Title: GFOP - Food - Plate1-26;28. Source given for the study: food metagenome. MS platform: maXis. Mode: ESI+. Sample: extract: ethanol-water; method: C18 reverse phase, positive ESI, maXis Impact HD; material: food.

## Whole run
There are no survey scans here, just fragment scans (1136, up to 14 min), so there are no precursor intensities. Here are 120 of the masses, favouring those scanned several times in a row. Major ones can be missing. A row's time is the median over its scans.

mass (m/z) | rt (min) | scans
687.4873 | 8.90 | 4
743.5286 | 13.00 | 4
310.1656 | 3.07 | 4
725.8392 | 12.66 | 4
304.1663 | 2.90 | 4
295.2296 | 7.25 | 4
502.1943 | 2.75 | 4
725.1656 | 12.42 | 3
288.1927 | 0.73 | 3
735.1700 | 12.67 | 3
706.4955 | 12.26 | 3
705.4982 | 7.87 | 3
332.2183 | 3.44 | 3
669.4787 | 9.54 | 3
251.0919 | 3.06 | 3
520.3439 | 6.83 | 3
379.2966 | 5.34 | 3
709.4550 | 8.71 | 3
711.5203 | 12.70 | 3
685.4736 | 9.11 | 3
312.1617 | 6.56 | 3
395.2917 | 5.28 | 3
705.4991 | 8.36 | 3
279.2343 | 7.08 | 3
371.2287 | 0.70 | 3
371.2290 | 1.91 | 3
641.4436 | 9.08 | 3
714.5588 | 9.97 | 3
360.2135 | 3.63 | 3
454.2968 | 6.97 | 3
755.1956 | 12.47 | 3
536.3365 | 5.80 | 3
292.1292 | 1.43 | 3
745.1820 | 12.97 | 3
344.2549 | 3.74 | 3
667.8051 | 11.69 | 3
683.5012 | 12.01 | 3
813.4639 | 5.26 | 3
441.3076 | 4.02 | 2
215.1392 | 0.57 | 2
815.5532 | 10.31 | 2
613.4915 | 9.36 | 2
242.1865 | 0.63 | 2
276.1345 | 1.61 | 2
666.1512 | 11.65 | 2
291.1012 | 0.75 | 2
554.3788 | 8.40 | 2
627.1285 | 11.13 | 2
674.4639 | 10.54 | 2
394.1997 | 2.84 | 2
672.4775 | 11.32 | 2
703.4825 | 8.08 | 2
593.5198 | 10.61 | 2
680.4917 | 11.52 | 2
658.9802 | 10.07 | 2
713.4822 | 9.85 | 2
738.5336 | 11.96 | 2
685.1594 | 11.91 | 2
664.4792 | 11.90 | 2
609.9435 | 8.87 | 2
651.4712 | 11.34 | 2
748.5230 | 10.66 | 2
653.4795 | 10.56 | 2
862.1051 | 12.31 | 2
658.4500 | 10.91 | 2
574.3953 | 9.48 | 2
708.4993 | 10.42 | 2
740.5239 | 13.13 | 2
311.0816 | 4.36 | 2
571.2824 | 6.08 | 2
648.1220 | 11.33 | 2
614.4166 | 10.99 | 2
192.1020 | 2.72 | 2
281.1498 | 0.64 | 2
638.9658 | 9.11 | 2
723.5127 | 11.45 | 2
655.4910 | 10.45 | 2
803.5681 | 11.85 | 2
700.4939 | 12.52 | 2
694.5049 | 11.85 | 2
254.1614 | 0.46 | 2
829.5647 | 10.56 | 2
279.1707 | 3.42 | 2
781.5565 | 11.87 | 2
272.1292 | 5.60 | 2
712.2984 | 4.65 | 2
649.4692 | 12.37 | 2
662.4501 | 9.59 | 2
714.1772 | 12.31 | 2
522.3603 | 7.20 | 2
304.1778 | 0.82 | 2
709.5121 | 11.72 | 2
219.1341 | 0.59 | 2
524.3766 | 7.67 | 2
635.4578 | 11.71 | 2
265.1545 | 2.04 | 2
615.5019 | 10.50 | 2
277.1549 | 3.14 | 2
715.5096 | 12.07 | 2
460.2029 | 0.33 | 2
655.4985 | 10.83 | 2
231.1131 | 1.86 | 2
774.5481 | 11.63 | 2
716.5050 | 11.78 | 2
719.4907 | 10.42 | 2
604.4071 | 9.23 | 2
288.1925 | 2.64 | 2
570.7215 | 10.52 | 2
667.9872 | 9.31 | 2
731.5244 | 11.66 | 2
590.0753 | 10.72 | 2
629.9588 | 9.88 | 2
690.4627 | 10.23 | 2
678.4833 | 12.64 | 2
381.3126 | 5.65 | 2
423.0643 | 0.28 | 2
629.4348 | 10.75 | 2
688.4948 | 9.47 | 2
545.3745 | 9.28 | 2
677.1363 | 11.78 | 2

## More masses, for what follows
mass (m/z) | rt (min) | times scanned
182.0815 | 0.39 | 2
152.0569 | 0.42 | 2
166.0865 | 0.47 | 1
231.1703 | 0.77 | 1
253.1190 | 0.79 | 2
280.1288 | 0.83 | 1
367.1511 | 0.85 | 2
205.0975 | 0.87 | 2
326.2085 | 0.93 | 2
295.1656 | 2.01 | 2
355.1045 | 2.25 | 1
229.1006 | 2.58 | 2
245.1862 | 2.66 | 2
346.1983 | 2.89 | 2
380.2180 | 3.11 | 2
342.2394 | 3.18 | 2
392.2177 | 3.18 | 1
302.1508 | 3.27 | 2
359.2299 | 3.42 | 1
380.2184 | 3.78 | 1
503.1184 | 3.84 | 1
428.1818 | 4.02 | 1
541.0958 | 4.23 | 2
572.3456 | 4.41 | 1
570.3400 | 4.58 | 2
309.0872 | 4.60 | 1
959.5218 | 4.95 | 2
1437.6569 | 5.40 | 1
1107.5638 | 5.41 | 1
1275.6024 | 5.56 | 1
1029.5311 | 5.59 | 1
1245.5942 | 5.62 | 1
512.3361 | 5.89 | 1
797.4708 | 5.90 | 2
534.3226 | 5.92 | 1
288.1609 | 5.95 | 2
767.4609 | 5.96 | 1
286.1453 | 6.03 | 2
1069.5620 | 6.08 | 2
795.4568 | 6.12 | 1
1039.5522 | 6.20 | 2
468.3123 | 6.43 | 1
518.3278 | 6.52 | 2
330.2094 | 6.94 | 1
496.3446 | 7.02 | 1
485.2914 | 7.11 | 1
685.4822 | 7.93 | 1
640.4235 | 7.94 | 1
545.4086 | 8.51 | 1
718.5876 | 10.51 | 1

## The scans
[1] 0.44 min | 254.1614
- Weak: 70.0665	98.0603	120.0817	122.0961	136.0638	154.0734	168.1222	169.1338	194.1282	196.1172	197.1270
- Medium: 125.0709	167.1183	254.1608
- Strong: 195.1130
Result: Tentatively Verpacamide A, NC(N)=NCCCC1NC(=O)C2CCCN2C1=O or a related isomer (C11H19N5O2, [M+H]+). Class: Carboxylic acids and derivatives.
Assigned peaks: 98.0603 C5H8NO+ | 125.0709 C6H9N2O+ | 167.1183 C9H15N2O+ loss of C2H5N3O | 194.1282 C10H16N3O+ loss of CH4N2O | 195.1130 C10H15N2O2+ loss of CH5N3 | 254.1608 C11H20N5O2+ (precursor)

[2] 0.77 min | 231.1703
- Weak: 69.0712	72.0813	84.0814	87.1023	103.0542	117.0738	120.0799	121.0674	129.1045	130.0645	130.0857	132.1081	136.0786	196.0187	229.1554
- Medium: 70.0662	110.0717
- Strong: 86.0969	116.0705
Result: Tentatively H-Ile-Val-OH, CCC(C)C(N)C(=O)NC(C(=O)O)C(C)C or a related isomer (C11H22N2O3, [M+H]+).
Assigned peaks: 69.0712 C5H9+ | 70.0662 C4H8N+ | 72.0813 C4H10N+ | 84.0814 C5H10N+ | 86.0969 C5H12N+ | 116.0705 C5H10NO2+ | 120.0799 C8H10N+ | 130.0857 C6H12NO2+
Chance of each structure for C11H22N2O3 [M+H]+: H-Ile-Val-OH, CCC(C)C(N)C(=O)NC(C(=O)O)C(C)C (11%) | Leucylvaline, CC(C)CC(N)C(=O)NC(C(=O)O)C(C)C (9%) | not listed (80%)

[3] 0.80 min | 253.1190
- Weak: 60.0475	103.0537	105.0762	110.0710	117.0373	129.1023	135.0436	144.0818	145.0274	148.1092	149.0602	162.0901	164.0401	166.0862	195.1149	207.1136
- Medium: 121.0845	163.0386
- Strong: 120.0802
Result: Likely Ser-phe, NC(CO)C(=O)NC(Cc1ccccc1)C(=O)O or a close isomer (C12H16N2O4, [M+H]+). Class: Carboxylic acids and derivatives.
Assigned peaks: 103.0537 C8H7+ | 120.0802 C8H10N+ | 135.0436 C8H7O2+ | 144.0818 C10H10N+ | 163.0386 C9H7O3+ loss of C3H10N2O | 166.0862 C9H12NO2+ loss of C3H5NO2
Chance of each structure for C12H16N2O4 [M+H]+: Ser-phe, NC(CO)C(=O)NC(Cc1ccccc1)C(=O)O (44%) | not listed (56%)

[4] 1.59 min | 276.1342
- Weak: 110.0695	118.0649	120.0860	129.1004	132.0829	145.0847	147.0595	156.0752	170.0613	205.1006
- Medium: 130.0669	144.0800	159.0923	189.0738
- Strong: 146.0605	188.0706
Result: Likely Alanyl-tryptophan, CC(N)C(=O)NC(Cc1c[nH]c2ccccc12)C(=O)O or a close isomer (C14H17N3O3, [M+H]+).
Assigned peaks: 118.0649 C8H8N+ | 144.0800 C10H10N+ | 146.0605 C9H8NO+ | 159.0923 C10H11N2+ | 170.0613 C11H8NO+ | 188.0706 C11H10NO2+ loss of C3H8N2O

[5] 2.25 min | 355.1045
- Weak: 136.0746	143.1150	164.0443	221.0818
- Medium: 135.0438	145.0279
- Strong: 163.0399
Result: [M+H]+ of C16H18O9, probably Chlorogenic Acid, O=C(C=Cc1ccc(O)c(O)c1)OC1CC(O)(C(=O)O)CC(O)C1O. Class: Cinnamic acids and derivatives.
Assigned peaks: 135.0438 C8H7O2+ from *C=Cc1ccc(O)c(O)c1 | 145.0279 C9H5O2+ | 163.0399 C9H7O3+ caffeoyl acylium | 221.0818 C12H13O4+
Chance of each structure for C16H18O9 [M+H]+: Chlorogenic Acid, O=C(C=Cc1ccc(O)c(O)c1)OC1CC(O)(C(=O)O)CC(O)C1O (72%) | Cryptochlorogenic acid, O=C(C=Cc1ccc(O)c(O)c1)OC1C(O)CC(O)(C(=O)O)CC1O (4%) | not listed (24%)

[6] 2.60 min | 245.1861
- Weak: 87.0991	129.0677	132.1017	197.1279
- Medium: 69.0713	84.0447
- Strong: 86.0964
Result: Likely Leucylleucine, CC(C)CC(N)C(=O)NC(CC(C)C)C(=O)O or a close isomer (C12H24N2O3, [M+H]+). Class: Carboxylic acids and derivatives.
Assigned peaks: 69.0713 C5H9+ | 84.0447 C4H6NO+ | 86.0964 C5H12N+ | 132.1017 C6H14NO2+ | 197.1279 C10H17N2O2+
Chance of each structure for C12H24N2O3 [M+H]+: Leucylleucine, CC(C)CC(N)C(=O)NC(CC(C)C)C(=O)O (22%) | H-Leu-Ile-OH, CCC(C)C(NC(=O)C(N)CC(C)C)C(=O)O (11%) | H-Ile-Leu-OH, CCC(C)C(N)C(=O)NC(CC(C)C)C(=O)O (6%) | Isoleucylisoleucine, CCC(C)C(N)C(=O)NC(C(=O)O)C(C)CC (3%) | not listed (58%)

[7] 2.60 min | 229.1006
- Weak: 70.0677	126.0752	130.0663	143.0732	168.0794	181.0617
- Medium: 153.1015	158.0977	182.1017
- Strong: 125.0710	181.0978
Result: Tentatively cyclo(methionylpropyl), CSCCC1NC(=O)C2CCCN2C1=O or a related isomer (C10H16N2O2S, [M+H]+).
Assigned peaks: 125.0710 C6H9N2O+ | 153.1015 C8H13N2O+ loss of C2H4OS | 181.0978 C9H13N2O2+ loss of CH4S

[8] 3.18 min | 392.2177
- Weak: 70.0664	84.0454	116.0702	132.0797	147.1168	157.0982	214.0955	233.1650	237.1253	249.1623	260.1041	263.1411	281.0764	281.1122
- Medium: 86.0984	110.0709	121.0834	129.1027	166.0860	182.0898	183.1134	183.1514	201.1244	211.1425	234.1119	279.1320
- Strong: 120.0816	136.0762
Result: Tentatively Ile-Pro-Tyr, CCC(C)C(N)C(=O)N1CCCC1C(=O)NC(Cc1ccc(O)cc1)C(=O)O or a related isomer (C20H29N3O5, [M+H]+). A better scan would help confirm this.
Assigned peaks: 70.0664 C4H8N+ | 84.0454 C4H6NO+ | 110.0709 C5H8N3+ | 116.0702 C5H10NO2+ | 120.0816 C8H10N+ | 129.1027 C6H13N2O+ | 136.0762 C8H10NO+ | 147.1168 C11H15+ | 157.0982 C7H13N2O2+ | 166.0860 C9H12NO2+ | 183.1134 C9H15N2O2+ | 201.1244 C9H17N2O3+ | 233.1650 C14H21N2O+ | 234.1119 C13H16NO3+ | 237.1253 C12H17N2O3+ | 249.1623 C14H21N2O2+ | 260.1041 C13H14N3O3+ | 263.1411 C14H19N2O3+ | 281.1122 C13H17N2O5+
Chance of each structure for C20H29N3O5 [M+H]+: Ile-Pro-Tyr, CCC(C)C(N)C(=O)N1CCCC1C(=O)NC(Cc1ccc(O)cc1)C(=O)O (21%) | Leu-Pro-Tyr, CC(C)CC(N)C(=O)N1CCCC1C(=O)NC(Cc1ccc(O)cc1)C(=O)O (11%) | not listed (68%)

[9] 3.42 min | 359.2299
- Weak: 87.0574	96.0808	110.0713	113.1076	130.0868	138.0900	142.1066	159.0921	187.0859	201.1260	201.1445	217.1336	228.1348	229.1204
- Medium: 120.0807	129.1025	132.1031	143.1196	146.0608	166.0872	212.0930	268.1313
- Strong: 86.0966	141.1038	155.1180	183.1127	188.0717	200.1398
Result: Tentatively Asn-Ile-Leu, CCC(C)C(NC(=O)C(N)CC(N)=O)C(=O)NC(CC(C)C)C(=O)O or a related isomer (C16H30N4O5, [M+H]+).
Assigned peaks: 86.0966 C5H12N+ | 96.0808 C6H10N+ | 110.0713 C5H8N3+ | 113.1076 C6H13N2+ | 120.0807 C8H10N+ | 129.1025 C6H13N2O+ | 130.0868 C6H12NO2+ | 132.1031 C6H14NO2+ | 141.1038 C7H13N2O+ | 146.0608 C9H8NO+ | 155.1180 C8H15N2O+ | 159.0921 C10H11N2+ | 166.0872 C9H12NO2+ | 183.1127 C9H15N2O2+ | 187.0859 C11H11N2O+ | 188.0717 C11H10NO2+ | 200.1398 C9H18N3O2+ | 212.0930 C10H14NO4+ | 217.1336 C13H17N2O+ | 228.1348 C10H18N3O3+ | 229.1204 C10H17N2O4+ | 268.1313 C14H20O5+•

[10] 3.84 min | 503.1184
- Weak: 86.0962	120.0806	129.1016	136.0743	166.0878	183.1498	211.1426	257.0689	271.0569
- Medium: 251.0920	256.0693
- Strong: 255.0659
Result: Likely Malonyldaidzin, O=C(O)CC(=O)OCC1OC(Oc2ccc3c(=O)c(-c4ccc(O)cc4)coc3c2)C(O)C(O)C1O or a close isomer (C24H22O12, [M+H]+). Class: Isoflavonoids.
Assigned peaks: 251.0920 C13H15O5+ | 255.0659 C15H11O4+
Chance of each structure for C24H22O12 [M+H]+: Malonyldaidzin, O=C(O)CC(=O)OCC1OC(Oc2ccc3c(=O)c(-c4ccc(O)cc4)coc3c2)C(O)C(O)C1O (28%) | not listed (72%)

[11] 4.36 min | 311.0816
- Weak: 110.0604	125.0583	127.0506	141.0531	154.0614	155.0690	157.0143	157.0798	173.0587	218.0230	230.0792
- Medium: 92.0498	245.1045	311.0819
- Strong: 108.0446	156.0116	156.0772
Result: [M+H]+ of C12H14N4O4S, probably Sulfadimethoxine, COc1cc(NS(=O)(=O)c2ccc(N)cc2)nc(OC)n1. Class: Benzene and substituted derivatives.
Assigned peaks: 92.0498 C6H6N+ from *c1ccc(N)cc1 | 108.0446 C6H6NO+ | 154.0614 C6H8N3O2+ from *Nc1cc(OC)nc(OC)n1 | 156.0116 C6H6NO2S+ from *S(=O)(=O)c1ccc(N)cc1 | 156.0772 C6H10N3O2+ from *Nc1cc(OC)nc(OC)n1 | 218.0230 C6H8N3O4S+ from *S(=O)(=O)Nc1cc(OC)nc(OC)n1 | 245.1045 C12H13N4O2+ loss of H2O2S | 311.0819 C12H15N4O4S+ (precursor)
Chance of each structure for C12H14N4O4S [M+H]+: Sulfadimethoxine, COc1cc(NS(=O)(=O)c2ccc(N)cc2)nc(OC)n1 (79%) | sulphamoprine, COc1cc(OC)nc(NS(=O)(=O)c2ccc(N)cc2)n1 (9%) | Sulfadoxine, COc1ncnc(NS(=O)(=O)c2ccc(N)cc2)c1OC (5%) | not listed (7%)

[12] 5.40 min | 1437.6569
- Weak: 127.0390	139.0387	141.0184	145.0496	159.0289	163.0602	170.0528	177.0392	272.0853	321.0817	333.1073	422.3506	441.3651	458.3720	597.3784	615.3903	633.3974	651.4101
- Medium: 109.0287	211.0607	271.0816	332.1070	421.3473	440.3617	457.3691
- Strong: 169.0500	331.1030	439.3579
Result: Tentative: soyasaponin Ab (C67H104O33, [M+H]+), CC(=O)OCC1OC(OC2C(O)COC(OC3C(O)C(C)(C)CC4C5=CCC6C7(C)CCC(OC8OC(C(=O)O)C(O)C(O)C8OC8OC(CO)C(O)C(O)C8OC8OC(CO)C(O)C(O)C8O)C(C)(CO)C7CCC6(C)C5(C)CCC43C)C2O)C(OC(C)=O)C(OC(C)=O)C1OC(C)=O, or a close isomer.

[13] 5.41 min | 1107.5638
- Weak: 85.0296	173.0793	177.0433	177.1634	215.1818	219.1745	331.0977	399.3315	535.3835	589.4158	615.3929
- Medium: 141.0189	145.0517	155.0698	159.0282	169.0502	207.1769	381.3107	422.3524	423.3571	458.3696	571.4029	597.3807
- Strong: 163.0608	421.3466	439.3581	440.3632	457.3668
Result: [M+H]+ of C53H86O24; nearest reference CC1(C)CC2C3=CCC4C5(C)CCC(OC6OC(C(=O)O)C(O)C(O)C6OC6OC(CO)C(O)C(O)C6O)C(C)(CO)C5CCC4(C)C3(C)CCC2(C)C(OC2OCC(O)C(OC3OC(CO)C(O)C(O)C3O)C2O)C1O, or a close isomer. (Lipids and lipid-like molecules > Prenol lipids).
Assigned peaks: 85.0296 C4H5O2+ | 141.0189 C6H5O4+ | 159.0282 C6H7O5+ | 163.0608 C6H11O5+ | 177.1634 C13H21+ | 219.1745 C15H23O+ | 421.3466 C30H45O+ | 439.3581 C30H47O2+ | 457.3668 C30H49O3+

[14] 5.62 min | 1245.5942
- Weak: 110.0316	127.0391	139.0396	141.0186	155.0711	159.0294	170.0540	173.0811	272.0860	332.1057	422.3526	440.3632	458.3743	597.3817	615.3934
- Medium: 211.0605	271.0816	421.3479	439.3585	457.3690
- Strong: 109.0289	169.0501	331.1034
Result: Tentatively Soyasaponin Ah, CC(=O)OCC1OC(OC2C(O)COC(OC3C(O)C(C)(C)CC4C5=CCC6C7(C)CCC(OC8OC(C(=O)O)C(O)C(O)C8OC8OCC(O)C(O)C8O)C(C)(CO)C7CCC6(C)C5(C)CCC43C)C2O)C(OC(C)=O)C(OC(C)=O)C1OC(C)=O or a related isomer (C60H92O27, [M+H]+). Class: Prenol lipids.
Assigned peaks: 109.0289 C6H5O2+ | 127.0391 C6H7O3+ | 139.0396 C7H7O3+ | 141.0186 C6H5O4+ | 155.0711 C8H11O3+ | 169.0501 C8H9O4+ | 211.0605 C10H11O5+ | 271.0816 C12H15O7+ | 331.1034 C14H19O9+ | 421.3479 C30H45O+ | 439.3585 C30H47O2+ | 457.3690 C30H49O3+

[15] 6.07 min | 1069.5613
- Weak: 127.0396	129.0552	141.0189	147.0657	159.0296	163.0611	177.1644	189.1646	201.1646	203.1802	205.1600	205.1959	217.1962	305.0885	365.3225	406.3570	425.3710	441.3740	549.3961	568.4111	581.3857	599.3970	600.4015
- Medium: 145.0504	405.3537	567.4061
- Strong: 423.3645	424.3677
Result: Likely Soyasaponin bg, CC1=C(O)C(=O)CC(OC2CC(C)(C)CC3C4=CCC5C6(C)CCC(OC7OC(C(=O)O)C(O)C(O)C7OC7OC(CO)C(O)C(O)C7OC7OC(C)C(O)C(O)C7O)C(C)(CO)C6CCC5(C)C4(C)CCC23C)O1 or a close isomer (C54H84O21, [M+H]+).
Assigned peaks: 127.0396 C6H7O3+ | 129.0552 C6H9O3+ | 141.0189 C6H5O4+ | 145.0504 C6H9O4+ | 147.0657 C6H11O4+ | 203.1802 C15H23+ | 217.1962 C16H25+ | 365.3225 C27H41+ | 405.3537 C30H45+ | 423.3645 C30H47O+ | 441.3740 C30H49O2+

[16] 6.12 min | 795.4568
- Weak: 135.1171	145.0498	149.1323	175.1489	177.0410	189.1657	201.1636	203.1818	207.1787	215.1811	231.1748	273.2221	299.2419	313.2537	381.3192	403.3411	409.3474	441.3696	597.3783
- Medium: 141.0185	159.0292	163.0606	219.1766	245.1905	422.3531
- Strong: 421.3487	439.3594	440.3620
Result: Likely CC1(C)CC(=O)C2(C)CCC3(C)C(=CCC4C5(C)CCC(OC6OC(C(=O)O)C(O)C(O)C6OC6OC(CO)C(O)C(O)C6O)C(C)(CO)C5CCC43C)C2C1 or a close isomer (C42H66O14, [M+H]+).
Assigned peaks: 135.1171 C10H15+ | 141.0185 C6H5O4+ | 145.0498 C6H9O4+ | 149.1323 C11H17+ | 159.0292 C6H7O5+ | 163.0606 C6H11O5+ | 175.1489 C13H19+ | 177.0410 C6H9O6+ | 189.1657 C14H21+ | 201.1636 C15H21+ | 215.1811 C16H23+ | 219.1766 C15H23O+ | 231.1748 C16H23O+ | 245.1905 C17H25O+ | 273.2221 C19H29O+ | 313.2537 C22H33O+ | 381.3192 C27H41O+ | 403.3411 C23H47O5+ | 409.3474 C29H45O+ | 421.3487 C30H45O+ | 439.3594 C30H47O2+ | 597.3783 C36H53O7+

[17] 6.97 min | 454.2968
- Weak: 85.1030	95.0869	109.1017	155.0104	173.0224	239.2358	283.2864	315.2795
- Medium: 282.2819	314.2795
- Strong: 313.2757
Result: Level 3: C21H44NO7P | [M+H]+ | LPE 16:0 or isomer. Branching and the place of the chain on the backbone are not determined.
Assigned peaks: 95.0869 C7H11+ | 109.1017 C8H13+ | 155.0104 C3H8O5P+ | 239.2358 C16H31O+ | 282.2819 C18H36NO+ | 313.2757 C19H37O3+

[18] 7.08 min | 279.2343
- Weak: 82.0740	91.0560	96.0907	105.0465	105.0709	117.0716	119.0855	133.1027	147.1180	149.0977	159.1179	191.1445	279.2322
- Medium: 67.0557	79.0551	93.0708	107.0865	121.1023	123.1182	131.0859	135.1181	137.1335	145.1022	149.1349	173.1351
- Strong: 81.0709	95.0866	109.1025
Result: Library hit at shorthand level: FA 18:3 | C18H30O2 | [M+H]+. The chain is known only by its carbons and double bonds.
Assigned peaks: 67.0557 C5H7+ | 79.0551 C6H7+ | 81.0709 C6H9+ | 93.0708 C7H9+ | 95.0866 C7H11+ | 105.0709 C8H9+ | 107.0865 C8H11+ | 109.1025 C8H13+ | 119.0855 C9H11+ | 121.1023 C9H13+ | 123.1182 C9H15+ | 131.0859 C10H11+ | 133.1027 C10H13+ | 135.1181 C10H15+ | 137.1335 C10H17+ | 145.1022 C11H13+ | 147.1180 C11H15+ | 149.0977 C10H13O+ | 191.1445 C13H19O+ loss of C5H12O | 279.2322 C18H31O2+ (precursor)

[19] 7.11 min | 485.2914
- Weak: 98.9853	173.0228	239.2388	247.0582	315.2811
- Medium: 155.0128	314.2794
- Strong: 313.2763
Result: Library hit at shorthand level: LPG 16:0 | C22H45O9P | [M+H]+. (lysophosphatidylglycerol).
Assigned peaks: 239.2388 C16H31O+ | 247.0582 C6H16O8P+ | 313.2763 C19H37O3+

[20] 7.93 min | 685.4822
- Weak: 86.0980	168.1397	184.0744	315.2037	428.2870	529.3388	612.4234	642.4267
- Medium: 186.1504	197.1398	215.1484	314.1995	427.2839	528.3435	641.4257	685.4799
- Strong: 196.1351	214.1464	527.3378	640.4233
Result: Tentatively Enniatin I, CCC(C)C1OC(=O)C(C(C)C)N(C)C(=O)C(C(C)C)OC(=O)C(C(C)C)N(C)C(=O)C(C(C)CC)OC(=O)C(C(C)C)N(C)C1=O or a related isomer (C35H61N3O9, [M+NH4]+). Class: Peptidomimetics.
Assigned peaks: 186.1504 C10H20NO2+ | 196.1351 C11H18NO2+ | 214.1464 C14H18N2+• | 427.2839 C22H39N2O6+ | 640.4233 C33H58N3O9+ loss of C2H7N | 685.4799 C35H65N4O9+ (precursor)

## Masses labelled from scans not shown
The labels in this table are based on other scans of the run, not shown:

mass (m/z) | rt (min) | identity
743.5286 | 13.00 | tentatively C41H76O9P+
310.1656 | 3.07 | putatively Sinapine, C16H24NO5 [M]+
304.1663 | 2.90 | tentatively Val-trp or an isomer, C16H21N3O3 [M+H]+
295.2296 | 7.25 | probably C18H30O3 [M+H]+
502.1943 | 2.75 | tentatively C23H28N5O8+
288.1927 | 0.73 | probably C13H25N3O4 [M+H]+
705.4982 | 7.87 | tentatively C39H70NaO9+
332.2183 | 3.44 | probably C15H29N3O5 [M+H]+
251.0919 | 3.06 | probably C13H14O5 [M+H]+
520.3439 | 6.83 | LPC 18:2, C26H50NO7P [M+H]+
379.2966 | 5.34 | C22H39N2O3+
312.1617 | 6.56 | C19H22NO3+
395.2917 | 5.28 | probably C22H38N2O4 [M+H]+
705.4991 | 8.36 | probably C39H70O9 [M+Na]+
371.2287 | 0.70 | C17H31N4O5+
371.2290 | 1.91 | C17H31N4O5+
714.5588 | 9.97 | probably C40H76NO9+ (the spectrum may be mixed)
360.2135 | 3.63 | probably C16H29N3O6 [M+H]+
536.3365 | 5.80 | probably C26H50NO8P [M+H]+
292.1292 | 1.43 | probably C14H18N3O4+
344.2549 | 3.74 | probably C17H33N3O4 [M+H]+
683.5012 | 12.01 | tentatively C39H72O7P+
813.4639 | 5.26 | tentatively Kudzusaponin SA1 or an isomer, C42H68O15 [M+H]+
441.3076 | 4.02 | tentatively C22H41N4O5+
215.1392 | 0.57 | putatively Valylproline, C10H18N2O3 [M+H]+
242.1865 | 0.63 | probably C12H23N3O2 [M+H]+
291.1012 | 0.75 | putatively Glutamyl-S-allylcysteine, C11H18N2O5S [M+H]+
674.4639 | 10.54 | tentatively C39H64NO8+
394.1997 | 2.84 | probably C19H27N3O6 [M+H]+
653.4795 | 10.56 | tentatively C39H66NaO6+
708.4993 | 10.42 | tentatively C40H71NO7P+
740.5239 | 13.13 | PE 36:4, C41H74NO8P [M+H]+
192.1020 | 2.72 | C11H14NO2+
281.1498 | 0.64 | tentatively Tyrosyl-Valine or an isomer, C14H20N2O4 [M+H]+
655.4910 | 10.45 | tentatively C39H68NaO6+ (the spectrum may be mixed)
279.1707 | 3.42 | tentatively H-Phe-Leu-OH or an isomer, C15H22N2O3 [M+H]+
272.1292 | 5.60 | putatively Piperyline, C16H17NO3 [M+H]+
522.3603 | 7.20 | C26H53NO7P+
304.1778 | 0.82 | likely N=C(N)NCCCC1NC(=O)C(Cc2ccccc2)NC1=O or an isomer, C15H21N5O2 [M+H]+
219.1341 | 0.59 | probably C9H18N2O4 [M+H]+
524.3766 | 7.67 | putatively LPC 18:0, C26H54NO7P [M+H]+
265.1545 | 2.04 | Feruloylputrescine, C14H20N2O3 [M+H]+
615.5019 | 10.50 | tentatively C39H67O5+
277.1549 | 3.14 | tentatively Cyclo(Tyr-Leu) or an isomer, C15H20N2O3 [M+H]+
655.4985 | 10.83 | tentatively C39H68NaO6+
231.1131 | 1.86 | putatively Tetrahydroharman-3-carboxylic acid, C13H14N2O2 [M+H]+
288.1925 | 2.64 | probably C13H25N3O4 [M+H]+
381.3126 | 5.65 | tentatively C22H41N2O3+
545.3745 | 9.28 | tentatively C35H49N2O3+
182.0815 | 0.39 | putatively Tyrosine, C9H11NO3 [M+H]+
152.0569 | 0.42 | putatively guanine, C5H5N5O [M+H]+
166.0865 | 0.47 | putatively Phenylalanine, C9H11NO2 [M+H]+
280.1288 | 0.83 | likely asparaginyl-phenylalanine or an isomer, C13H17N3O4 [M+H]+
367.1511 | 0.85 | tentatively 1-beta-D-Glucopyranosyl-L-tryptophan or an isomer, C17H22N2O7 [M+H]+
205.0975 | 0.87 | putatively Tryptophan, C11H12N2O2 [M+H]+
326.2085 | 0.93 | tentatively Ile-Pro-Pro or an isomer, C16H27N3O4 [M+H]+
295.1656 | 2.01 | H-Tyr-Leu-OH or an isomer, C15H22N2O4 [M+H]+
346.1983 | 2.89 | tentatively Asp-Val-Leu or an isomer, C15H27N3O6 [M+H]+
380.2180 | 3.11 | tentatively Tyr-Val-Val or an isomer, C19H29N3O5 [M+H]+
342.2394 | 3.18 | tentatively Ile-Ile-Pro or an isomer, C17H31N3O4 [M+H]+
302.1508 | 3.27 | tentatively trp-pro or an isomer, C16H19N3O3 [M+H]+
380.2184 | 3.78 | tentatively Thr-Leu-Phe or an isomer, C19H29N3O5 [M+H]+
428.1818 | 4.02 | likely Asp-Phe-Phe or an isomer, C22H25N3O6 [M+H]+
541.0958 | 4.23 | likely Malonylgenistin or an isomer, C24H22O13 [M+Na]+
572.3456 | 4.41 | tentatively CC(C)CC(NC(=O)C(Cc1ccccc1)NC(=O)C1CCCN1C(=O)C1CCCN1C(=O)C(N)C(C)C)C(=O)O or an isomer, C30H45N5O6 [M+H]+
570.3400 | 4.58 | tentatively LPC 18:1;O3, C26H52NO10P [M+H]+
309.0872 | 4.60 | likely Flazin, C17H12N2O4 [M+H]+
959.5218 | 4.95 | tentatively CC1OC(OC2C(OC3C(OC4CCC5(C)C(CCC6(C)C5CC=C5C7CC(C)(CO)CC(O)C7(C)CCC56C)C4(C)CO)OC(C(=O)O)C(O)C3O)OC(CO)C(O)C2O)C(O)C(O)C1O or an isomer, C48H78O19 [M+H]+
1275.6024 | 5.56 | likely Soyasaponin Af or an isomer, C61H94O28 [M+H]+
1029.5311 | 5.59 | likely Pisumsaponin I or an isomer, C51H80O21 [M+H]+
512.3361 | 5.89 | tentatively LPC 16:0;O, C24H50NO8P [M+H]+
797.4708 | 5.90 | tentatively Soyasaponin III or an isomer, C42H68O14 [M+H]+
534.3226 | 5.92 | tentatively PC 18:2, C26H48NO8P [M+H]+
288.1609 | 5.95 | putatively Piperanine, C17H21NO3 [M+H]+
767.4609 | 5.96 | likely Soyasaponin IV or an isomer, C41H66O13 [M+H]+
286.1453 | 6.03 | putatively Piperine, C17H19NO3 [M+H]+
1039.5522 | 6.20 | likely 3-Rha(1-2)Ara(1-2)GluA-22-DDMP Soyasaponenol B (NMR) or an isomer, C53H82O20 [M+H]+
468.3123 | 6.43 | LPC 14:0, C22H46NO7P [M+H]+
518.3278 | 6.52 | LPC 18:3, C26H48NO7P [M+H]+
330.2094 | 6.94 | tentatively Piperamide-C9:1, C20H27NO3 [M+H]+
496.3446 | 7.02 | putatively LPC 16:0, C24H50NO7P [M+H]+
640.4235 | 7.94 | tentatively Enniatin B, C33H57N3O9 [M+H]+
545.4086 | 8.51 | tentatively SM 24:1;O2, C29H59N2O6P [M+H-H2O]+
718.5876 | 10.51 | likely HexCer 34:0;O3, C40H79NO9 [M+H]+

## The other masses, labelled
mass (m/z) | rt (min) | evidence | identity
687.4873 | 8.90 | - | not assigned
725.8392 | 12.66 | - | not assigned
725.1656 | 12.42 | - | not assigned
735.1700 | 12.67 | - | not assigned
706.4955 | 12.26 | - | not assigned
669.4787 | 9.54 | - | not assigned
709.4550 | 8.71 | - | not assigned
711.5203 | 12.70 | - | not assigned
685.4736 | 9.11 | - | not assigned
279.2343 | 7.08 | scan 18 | putatively FA 18:3, C18H30O2 [M+H]+
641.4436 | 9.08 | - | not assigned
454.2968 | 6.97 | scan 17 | tentatively LPE 16:0 or an isomer, C21H44NO7P [M+H]+
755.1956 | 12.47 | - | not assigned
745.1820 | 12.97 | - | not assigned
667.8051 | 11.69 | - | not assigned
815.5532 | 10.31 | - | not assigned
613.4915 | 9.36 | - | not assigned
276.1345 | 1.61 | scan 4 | likely Alanyl-tryptophan or an isomer, C14H17N3O3 [M+H]+
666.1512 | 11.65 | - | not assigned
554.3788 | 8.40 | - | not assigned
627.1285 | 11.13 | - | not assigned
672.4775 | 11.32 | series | probably a PEG-type polymer or detergent, one of a series 44.026 Da apart in neutral mass
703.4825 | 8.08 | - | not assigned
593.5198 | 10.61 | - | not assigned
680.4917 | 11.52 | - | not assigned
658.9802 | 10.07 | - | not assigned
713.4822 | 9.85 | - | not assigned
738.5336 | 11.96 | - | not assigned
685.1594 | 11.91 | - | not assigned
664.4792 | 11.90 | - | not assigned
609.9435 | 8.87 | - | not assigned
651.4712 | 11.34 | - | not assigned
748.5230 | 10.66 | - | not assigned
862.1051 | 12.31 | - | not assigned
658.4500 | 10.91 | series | probably a PEG-type polymer or detergent, one of a series 44.026 Da apart in neutral mass
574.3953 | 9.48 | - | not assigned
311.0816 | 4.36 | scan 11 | likely Sulfadimethoxine, C12H14N4O4S [M+H]+, often an added standard
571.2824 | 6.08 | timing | probably [2M+H]+ of the molecule that gives 286.1453 (putatively Piperine)
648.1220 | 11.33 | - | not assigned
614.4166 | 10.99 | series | probably a PEG-type polymer or detergent, one of a series 44.026 Da apart in neutral mass
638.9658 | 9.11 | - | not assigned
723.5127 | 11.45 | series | probably a PEG-type polymer or detergent, one of a series 44.026 Da apart in neutral mass
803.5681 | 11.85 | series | probably a PEG-type polymer or detergent, one of a series 44.026 Da apart in neutral mass
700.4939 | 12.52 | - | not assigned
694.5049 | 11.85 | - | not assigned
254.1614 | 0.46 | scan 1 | tentatively Verpacamide A or an isomer, C11H19N5O2 [M+H]+
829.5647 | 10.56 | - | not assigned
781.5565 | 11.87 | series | probably a PEG-type polymer or detergent, one of a series 44.026 Da apart in neutral mass
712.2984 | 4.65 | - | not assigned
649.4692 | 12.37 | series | probably a PEG-type polymer or detergent, one of a series 44.026 Da apart in neutral mass
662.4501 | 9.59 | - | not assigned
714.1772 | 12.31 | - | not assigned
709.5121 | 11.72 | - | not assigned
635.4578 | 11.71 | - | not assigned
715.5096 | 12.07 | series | probably a PEG-type polymer or detergent, one of a series 44.026 Da apart in neutral mass
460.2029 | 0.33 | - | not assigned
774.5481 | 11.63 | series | probably a PEG-type polymer or detergent, one of a series 44.026 Da apart in neutral mass
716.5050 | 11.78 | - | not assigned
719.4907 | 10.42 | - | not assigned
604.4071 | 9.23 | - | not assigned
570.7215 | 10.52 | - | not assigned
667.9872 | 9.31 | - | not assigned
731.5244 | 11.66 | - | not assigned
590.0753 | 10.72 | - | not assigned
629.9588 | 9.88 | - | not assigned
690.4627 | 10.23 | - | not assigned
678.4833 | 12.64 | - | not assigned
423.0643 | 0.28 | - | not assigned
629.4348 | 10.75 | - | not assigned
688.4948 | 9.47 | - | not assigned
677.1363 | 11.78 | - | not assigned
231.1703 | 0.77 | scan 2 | tentatively H-Ile-Val-OH or an isomer, C11H22N2O3 [M+H]+
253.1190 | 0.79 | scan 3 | likely Ser-phe or an isomer, C12H16N2O4 [M+H]+
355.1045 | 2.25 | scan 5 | likely Chlorogenic Acid, C16H18O9 [M+H]+
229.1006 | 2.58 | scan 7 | tentatively cyclo(methionylpropyl) or an isomer, C10H16N2O2S [M+H]+
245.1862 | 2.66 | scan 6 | likely Leucylleucine or an isomer, C12H24N2O3 [M+H]+
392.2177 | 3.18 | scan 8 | tentatively Ile-Pro-Tyr or an isomer, C20H29N3O5 [M+H]+
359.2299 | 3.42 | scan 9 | tentatively Asn-Ile-Leu or an isomer, C16H30N4O5 [M+H]+
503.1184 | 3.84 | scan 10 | likely Malonyldaidzin or an isomer, C24H22O12 [M+H]+
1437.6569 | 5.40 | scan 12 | tentatively soyasaponin Ab or an isomer, C67H104O33 [M+H]+
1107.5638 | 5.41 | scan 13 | tentatively CC1(C)CC2C3=CCC4C5(C)CCC(OC6OC(C(=O)O)C(O)C(O)C6OC6OC(CO)C(O)C(O)C6O)C(C)(CO)C5CCC4(C)C3(C)CCC2(C)C(OC2OCC(O)C(OC3OC(CO)C(O)C(O)C3O)C2O)C1O or an isomer, C53H86O24 [M+H]+
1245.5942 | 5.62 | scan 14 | tentatively Soyasaponin Ah or an isomer, C60H92O27 [M+H]+
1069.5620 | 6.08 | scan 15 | likely Soyasaponin bg or an isomer, C54H84O21 [M+H]+
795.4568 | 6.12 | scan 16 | likely CC1(C)CC(=O)C2(C)CCC3(C)C(=CCC4C5(C)CCC(OC6OC(C(=O)O)C(O)C(O)C6OC6OC(CO)C(O)C(O)C6O)C(C)(CO)C5CCC43C)C2C1 or an isomer, C42H66O14 [M+H]+
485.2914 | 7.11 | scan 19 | putatively LPG 16:0, C22H45O9P [M+H]+
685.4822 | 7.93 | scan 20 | tentatively Enniatin I or an isomer, C35H61N3O9 [M+NH4]+

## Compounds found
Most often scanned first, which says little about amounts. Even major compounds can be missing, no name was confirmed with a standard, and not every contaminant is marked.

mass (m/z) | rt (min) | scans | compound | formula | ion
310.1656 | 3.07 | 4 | putatively Sinapine | C16H24NO5 | [M]+
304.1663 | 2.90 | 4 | tentatively Val-trp or an isomer | C16H21N3O3 | [M+H]+
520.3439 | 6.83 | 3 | LPC 18:2 | C26H50NO7P | [M+H]+
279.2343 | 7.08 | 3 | putatively FA 18:3 | C18H30O2 | [M+H]+
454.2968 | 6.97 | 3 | tentatively LPE 16:0 or an isomer | C21H44NO7P | [M+H]+
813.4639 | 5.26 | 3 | tentatively Kudzusaponin SA1 or an isomer | C42H68O15 | [M+H]+
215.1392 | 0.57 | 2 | putatively Valylproline | C10H18N2O3 | [M+H]+
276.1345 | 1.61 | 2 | likely Alanyl-tryptophan or an isomer | C14H17N3O3 | [M+H]+
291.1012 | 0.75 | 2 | putatively Glutamyl-S-allylcysteine | C11H18N2O5S | [M+H]+
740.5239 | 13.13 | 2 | PE 36:4 | C41H74NO8P | [M+H]+
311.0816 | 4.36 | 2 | likely Sulfadimethoxine, often an added standard | C12H14N4O4S | [M+H]+
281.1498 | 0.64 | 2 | tentatively Tyrosyl-Valine or an isomer | C14H20N2O4 | [M+H]+
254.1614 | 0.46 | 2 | tentatively Verpacamide A or an isomer | C11H19N5O2 | [M+H]+
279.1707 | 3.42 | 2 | tentatively H-Phe-Leu-OH or an isomer | C15H22N2O3 | [M+H]+
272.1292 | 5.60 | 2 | putatively Piperyline | C16H17NO3 | [M+H]+
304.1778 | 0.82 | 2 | likely N=C(N)NCCCC1NC(=O)C(Cc2ccccc2)NC1=O or an isomer | C15H21N5O2 | [M+H]+
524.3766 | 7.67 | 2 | putatively LPC 18:0 | C26H54NO7P | [M+H]+
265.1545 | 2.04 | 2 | Feruloylputrescine | C14H20N2O3 | [M+H]+
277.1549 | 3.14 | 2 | tentatively Cyclo(Tyr-Leu) or an isomer | C15H20N2O3 | [M+H]+
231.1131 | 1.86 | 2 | putatively Tetrahydroharman-3-carboxylic acid | C13H14N2O2 | [M+H]+
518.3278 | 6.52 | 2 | LPC 18:3 | C26H48NO7P | [M+H]+
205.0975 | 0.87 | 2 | putatively Tryptophan | C11H12N2O2 | [M+H]+
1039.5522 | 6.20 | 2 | likely 3-Rha(1-2)Ara(1-2)GluA-22-DDMP Soyasaponenol B (NMR) or an isomer | C53H82O20 | [M+H]+
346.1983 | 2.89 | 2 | tentatively Asp-Val-Leu or an isomer | C15H27N3O6 | [M+H]+
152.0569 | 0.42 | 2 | putatively guanine | C5H5N5O | [M+H]+
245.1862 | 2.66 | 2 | likely Leucylleucine or an isomer | C12H24N2O3 | [M+H]+
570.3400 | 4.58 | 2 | tentatively LPC 18:1;O3 | C26H52NO10P | [M+H]+
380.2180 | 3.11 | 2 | tentatively Tyr-Val-Val or an isomer | C19H29N3O5 | [M+H]+
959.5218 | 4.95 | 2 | tentatively CC1OC(OC2C(OC3C(OC4CCC5(C)C(CCC6(C)C5CC=C5C7CC(C)(CO)CC(O)C7(C)CCC56C)C4(C)CO)OC(C(=O)O)C(O)C3O)OC(CO)C(O)C2O)C(O)C(O)C1O or an isomer | C48H78O19 | [M+H]+
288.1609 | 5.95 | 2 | putatively Piperanine | C17H21NO3 | [M+H]+
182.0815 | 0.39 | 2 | putatively Tyrosine | C9H11NO3 | [M+H]+
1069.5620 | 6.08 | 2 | likely Soyasaponin bg or an isomer | C54H84O21 | [M+H]+
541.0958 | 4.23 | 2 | likely Malonylgenistin or an isomer | C24H22O13 | [M+Na]+
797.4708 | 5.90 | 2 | tentatively Soyasaponin III or an isomer | C42H68O14 | [M+H]+
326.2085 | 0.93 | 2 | tentatively Ile-Pro-Pro or an isomer | C16H27N3O4 | [M+H]+
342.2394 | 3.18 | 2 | tentatively Ile-Ile-Pro or an isomer | C17H31N3O4 | [M+H]+
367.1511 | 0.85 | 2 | tentatively 1-beta-D-Glucopyranosyl-L-tryptophan or an isomer | C17H22N2O7 | [M+H]+
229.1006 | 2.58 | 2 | tentatively cyclo(methionylpropyl) or an isomer | C10H16N2O2S | [M+H]+
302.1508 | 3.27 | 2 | tentatively trp-pro or an isomer | C16H19N3O3 | [M+H]+
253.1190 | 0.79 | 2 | likely Ser-phe or an isomer | C12H16N2O4 | [M+H]+
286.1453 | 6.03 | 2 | putatively Piperine | C17H19NO3 | [M+H]+
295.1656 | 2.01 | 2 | H-Tyr-Leu-OH or an isomer | C15H22N2O4 | [M+H]+
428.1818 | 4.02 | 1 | likely Asp-Phe-Phe or an isomer | C22H25N3O6 | [M+H]+
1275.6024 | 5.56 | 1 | likely Soyasaponin Af or an isomer | C61H94O28 | [M+H]+
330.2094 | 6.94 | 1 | tentatively Piperamide-C9:1 | C20H27NO3 | [M+H]+
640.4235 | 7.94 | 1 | tentatively Enniatin B | C33H57N3O9 | [M+H]+
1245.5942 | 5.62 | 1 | tentatively Soyasaponin Ah or an isomer | C60H92O27 | [M+H]+
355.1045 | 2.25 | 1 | likely Chlorogenic Acid | C16H18O9 | [M+H]+
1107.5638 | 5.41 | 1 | tentatively CC1(C)CC2C3=CCC4C5(C)CCC(OC6OC(C(=O)O)C(O)C(O)C6OC6OC(CO)C(O)C(O)C6O)C(C)(CO)C5CCC4(C)C3(C)CCC2(C)C(OC2OCC(O)C(OC3OC(CO)C(O)C(O)C3O)C2O)C1O or an isomer | C53H86O24 | [M+H]+
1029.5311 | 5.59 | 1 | likely Pisumsaponin I or an isomer | C51H80O21 | [M+H]+
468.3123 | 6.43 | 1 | LPC 14:0 | C22H46NO7P | [M+H]+
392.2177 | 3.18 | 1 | tentatively Ile-Pro-Tyr or an isomer | C20H29N3O5 | [M+H]+
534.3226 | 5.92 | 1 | tentatively PC 18:2 | C26H48NO8P | [M+H]+
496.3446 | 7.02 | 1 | putatively LPC 16:0 | C24H50NO7P | [M+H]+
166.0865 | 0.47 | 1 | putatively Phenylalanine | C9H11NO2 | [M+H]+
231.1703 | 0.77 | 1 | tentatively H-Ile-Val-OH or an isomer | C11H22N2O3 | [M+H]+
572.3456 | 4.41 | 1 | tentatively CC(C)CC(NC(=O)C(Cc1ccccc1)NC(=O)C1CCCN1C(=O)C1CCCN1C(=O)C(N)C(C)C)C(=O)O or an isomer | C30H45N5O6 | [M+H]+
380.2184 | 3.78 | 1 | tentatively Thr-Leu-Phe or an isomer | C19H29N3O5 | [M+H]+
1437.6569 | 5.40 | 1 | tentatively soyasaponin Ab or an isomer | C67H104O33 | [M+H]+
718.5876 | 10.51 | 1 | likely HexCer 34:0;O3 | C40H79NO9 | [M+H]+
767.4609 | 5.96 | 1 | likely Soyasaponin IV or an isomer | C41H66O13 | [M+H]+
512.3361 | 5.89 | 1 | tentatively LPC 16:0;O | C24H50NO8P | [M+H]+
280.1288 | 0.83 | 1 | likely asparaginyl-phenylalanine or an isomer | C13H17N3O4 | [M+H]+
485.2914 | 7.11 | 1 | putatively LPG 16:0 | C22H45O9P | [M+H]+
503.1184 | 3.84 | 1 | likely Malonyldaidzin or an isomer | C24H22O12 | [M+H]+
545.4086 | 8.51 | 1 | tentatively SM 24:1;O2 | C29H59N2O6P | [M+H-H2O]+
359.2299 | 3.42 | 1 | tentatively Asn-Ile-Leu or an isomer | C16H30N4O5 | [M+H]+
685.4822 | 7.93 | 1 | tentatively Enniatin I or an isomer | C35H61N3O9 | [M+NH4]+
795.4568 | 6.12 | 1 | likely CC1(C)CC(=O)C2(C)CCC3(C)C(=CCC4C5(C)CCC(OC6OC(C(=O)O)C(O)C(O)C6OC6OC(CO)C(O)C(O)C6O)C(C)(CO)C5CCC43C)C2C1 or an isomer | C42H66O14 | [M+H]+
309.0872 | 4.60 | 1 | likely Flazin | C17H12N2O4 | [M+H]+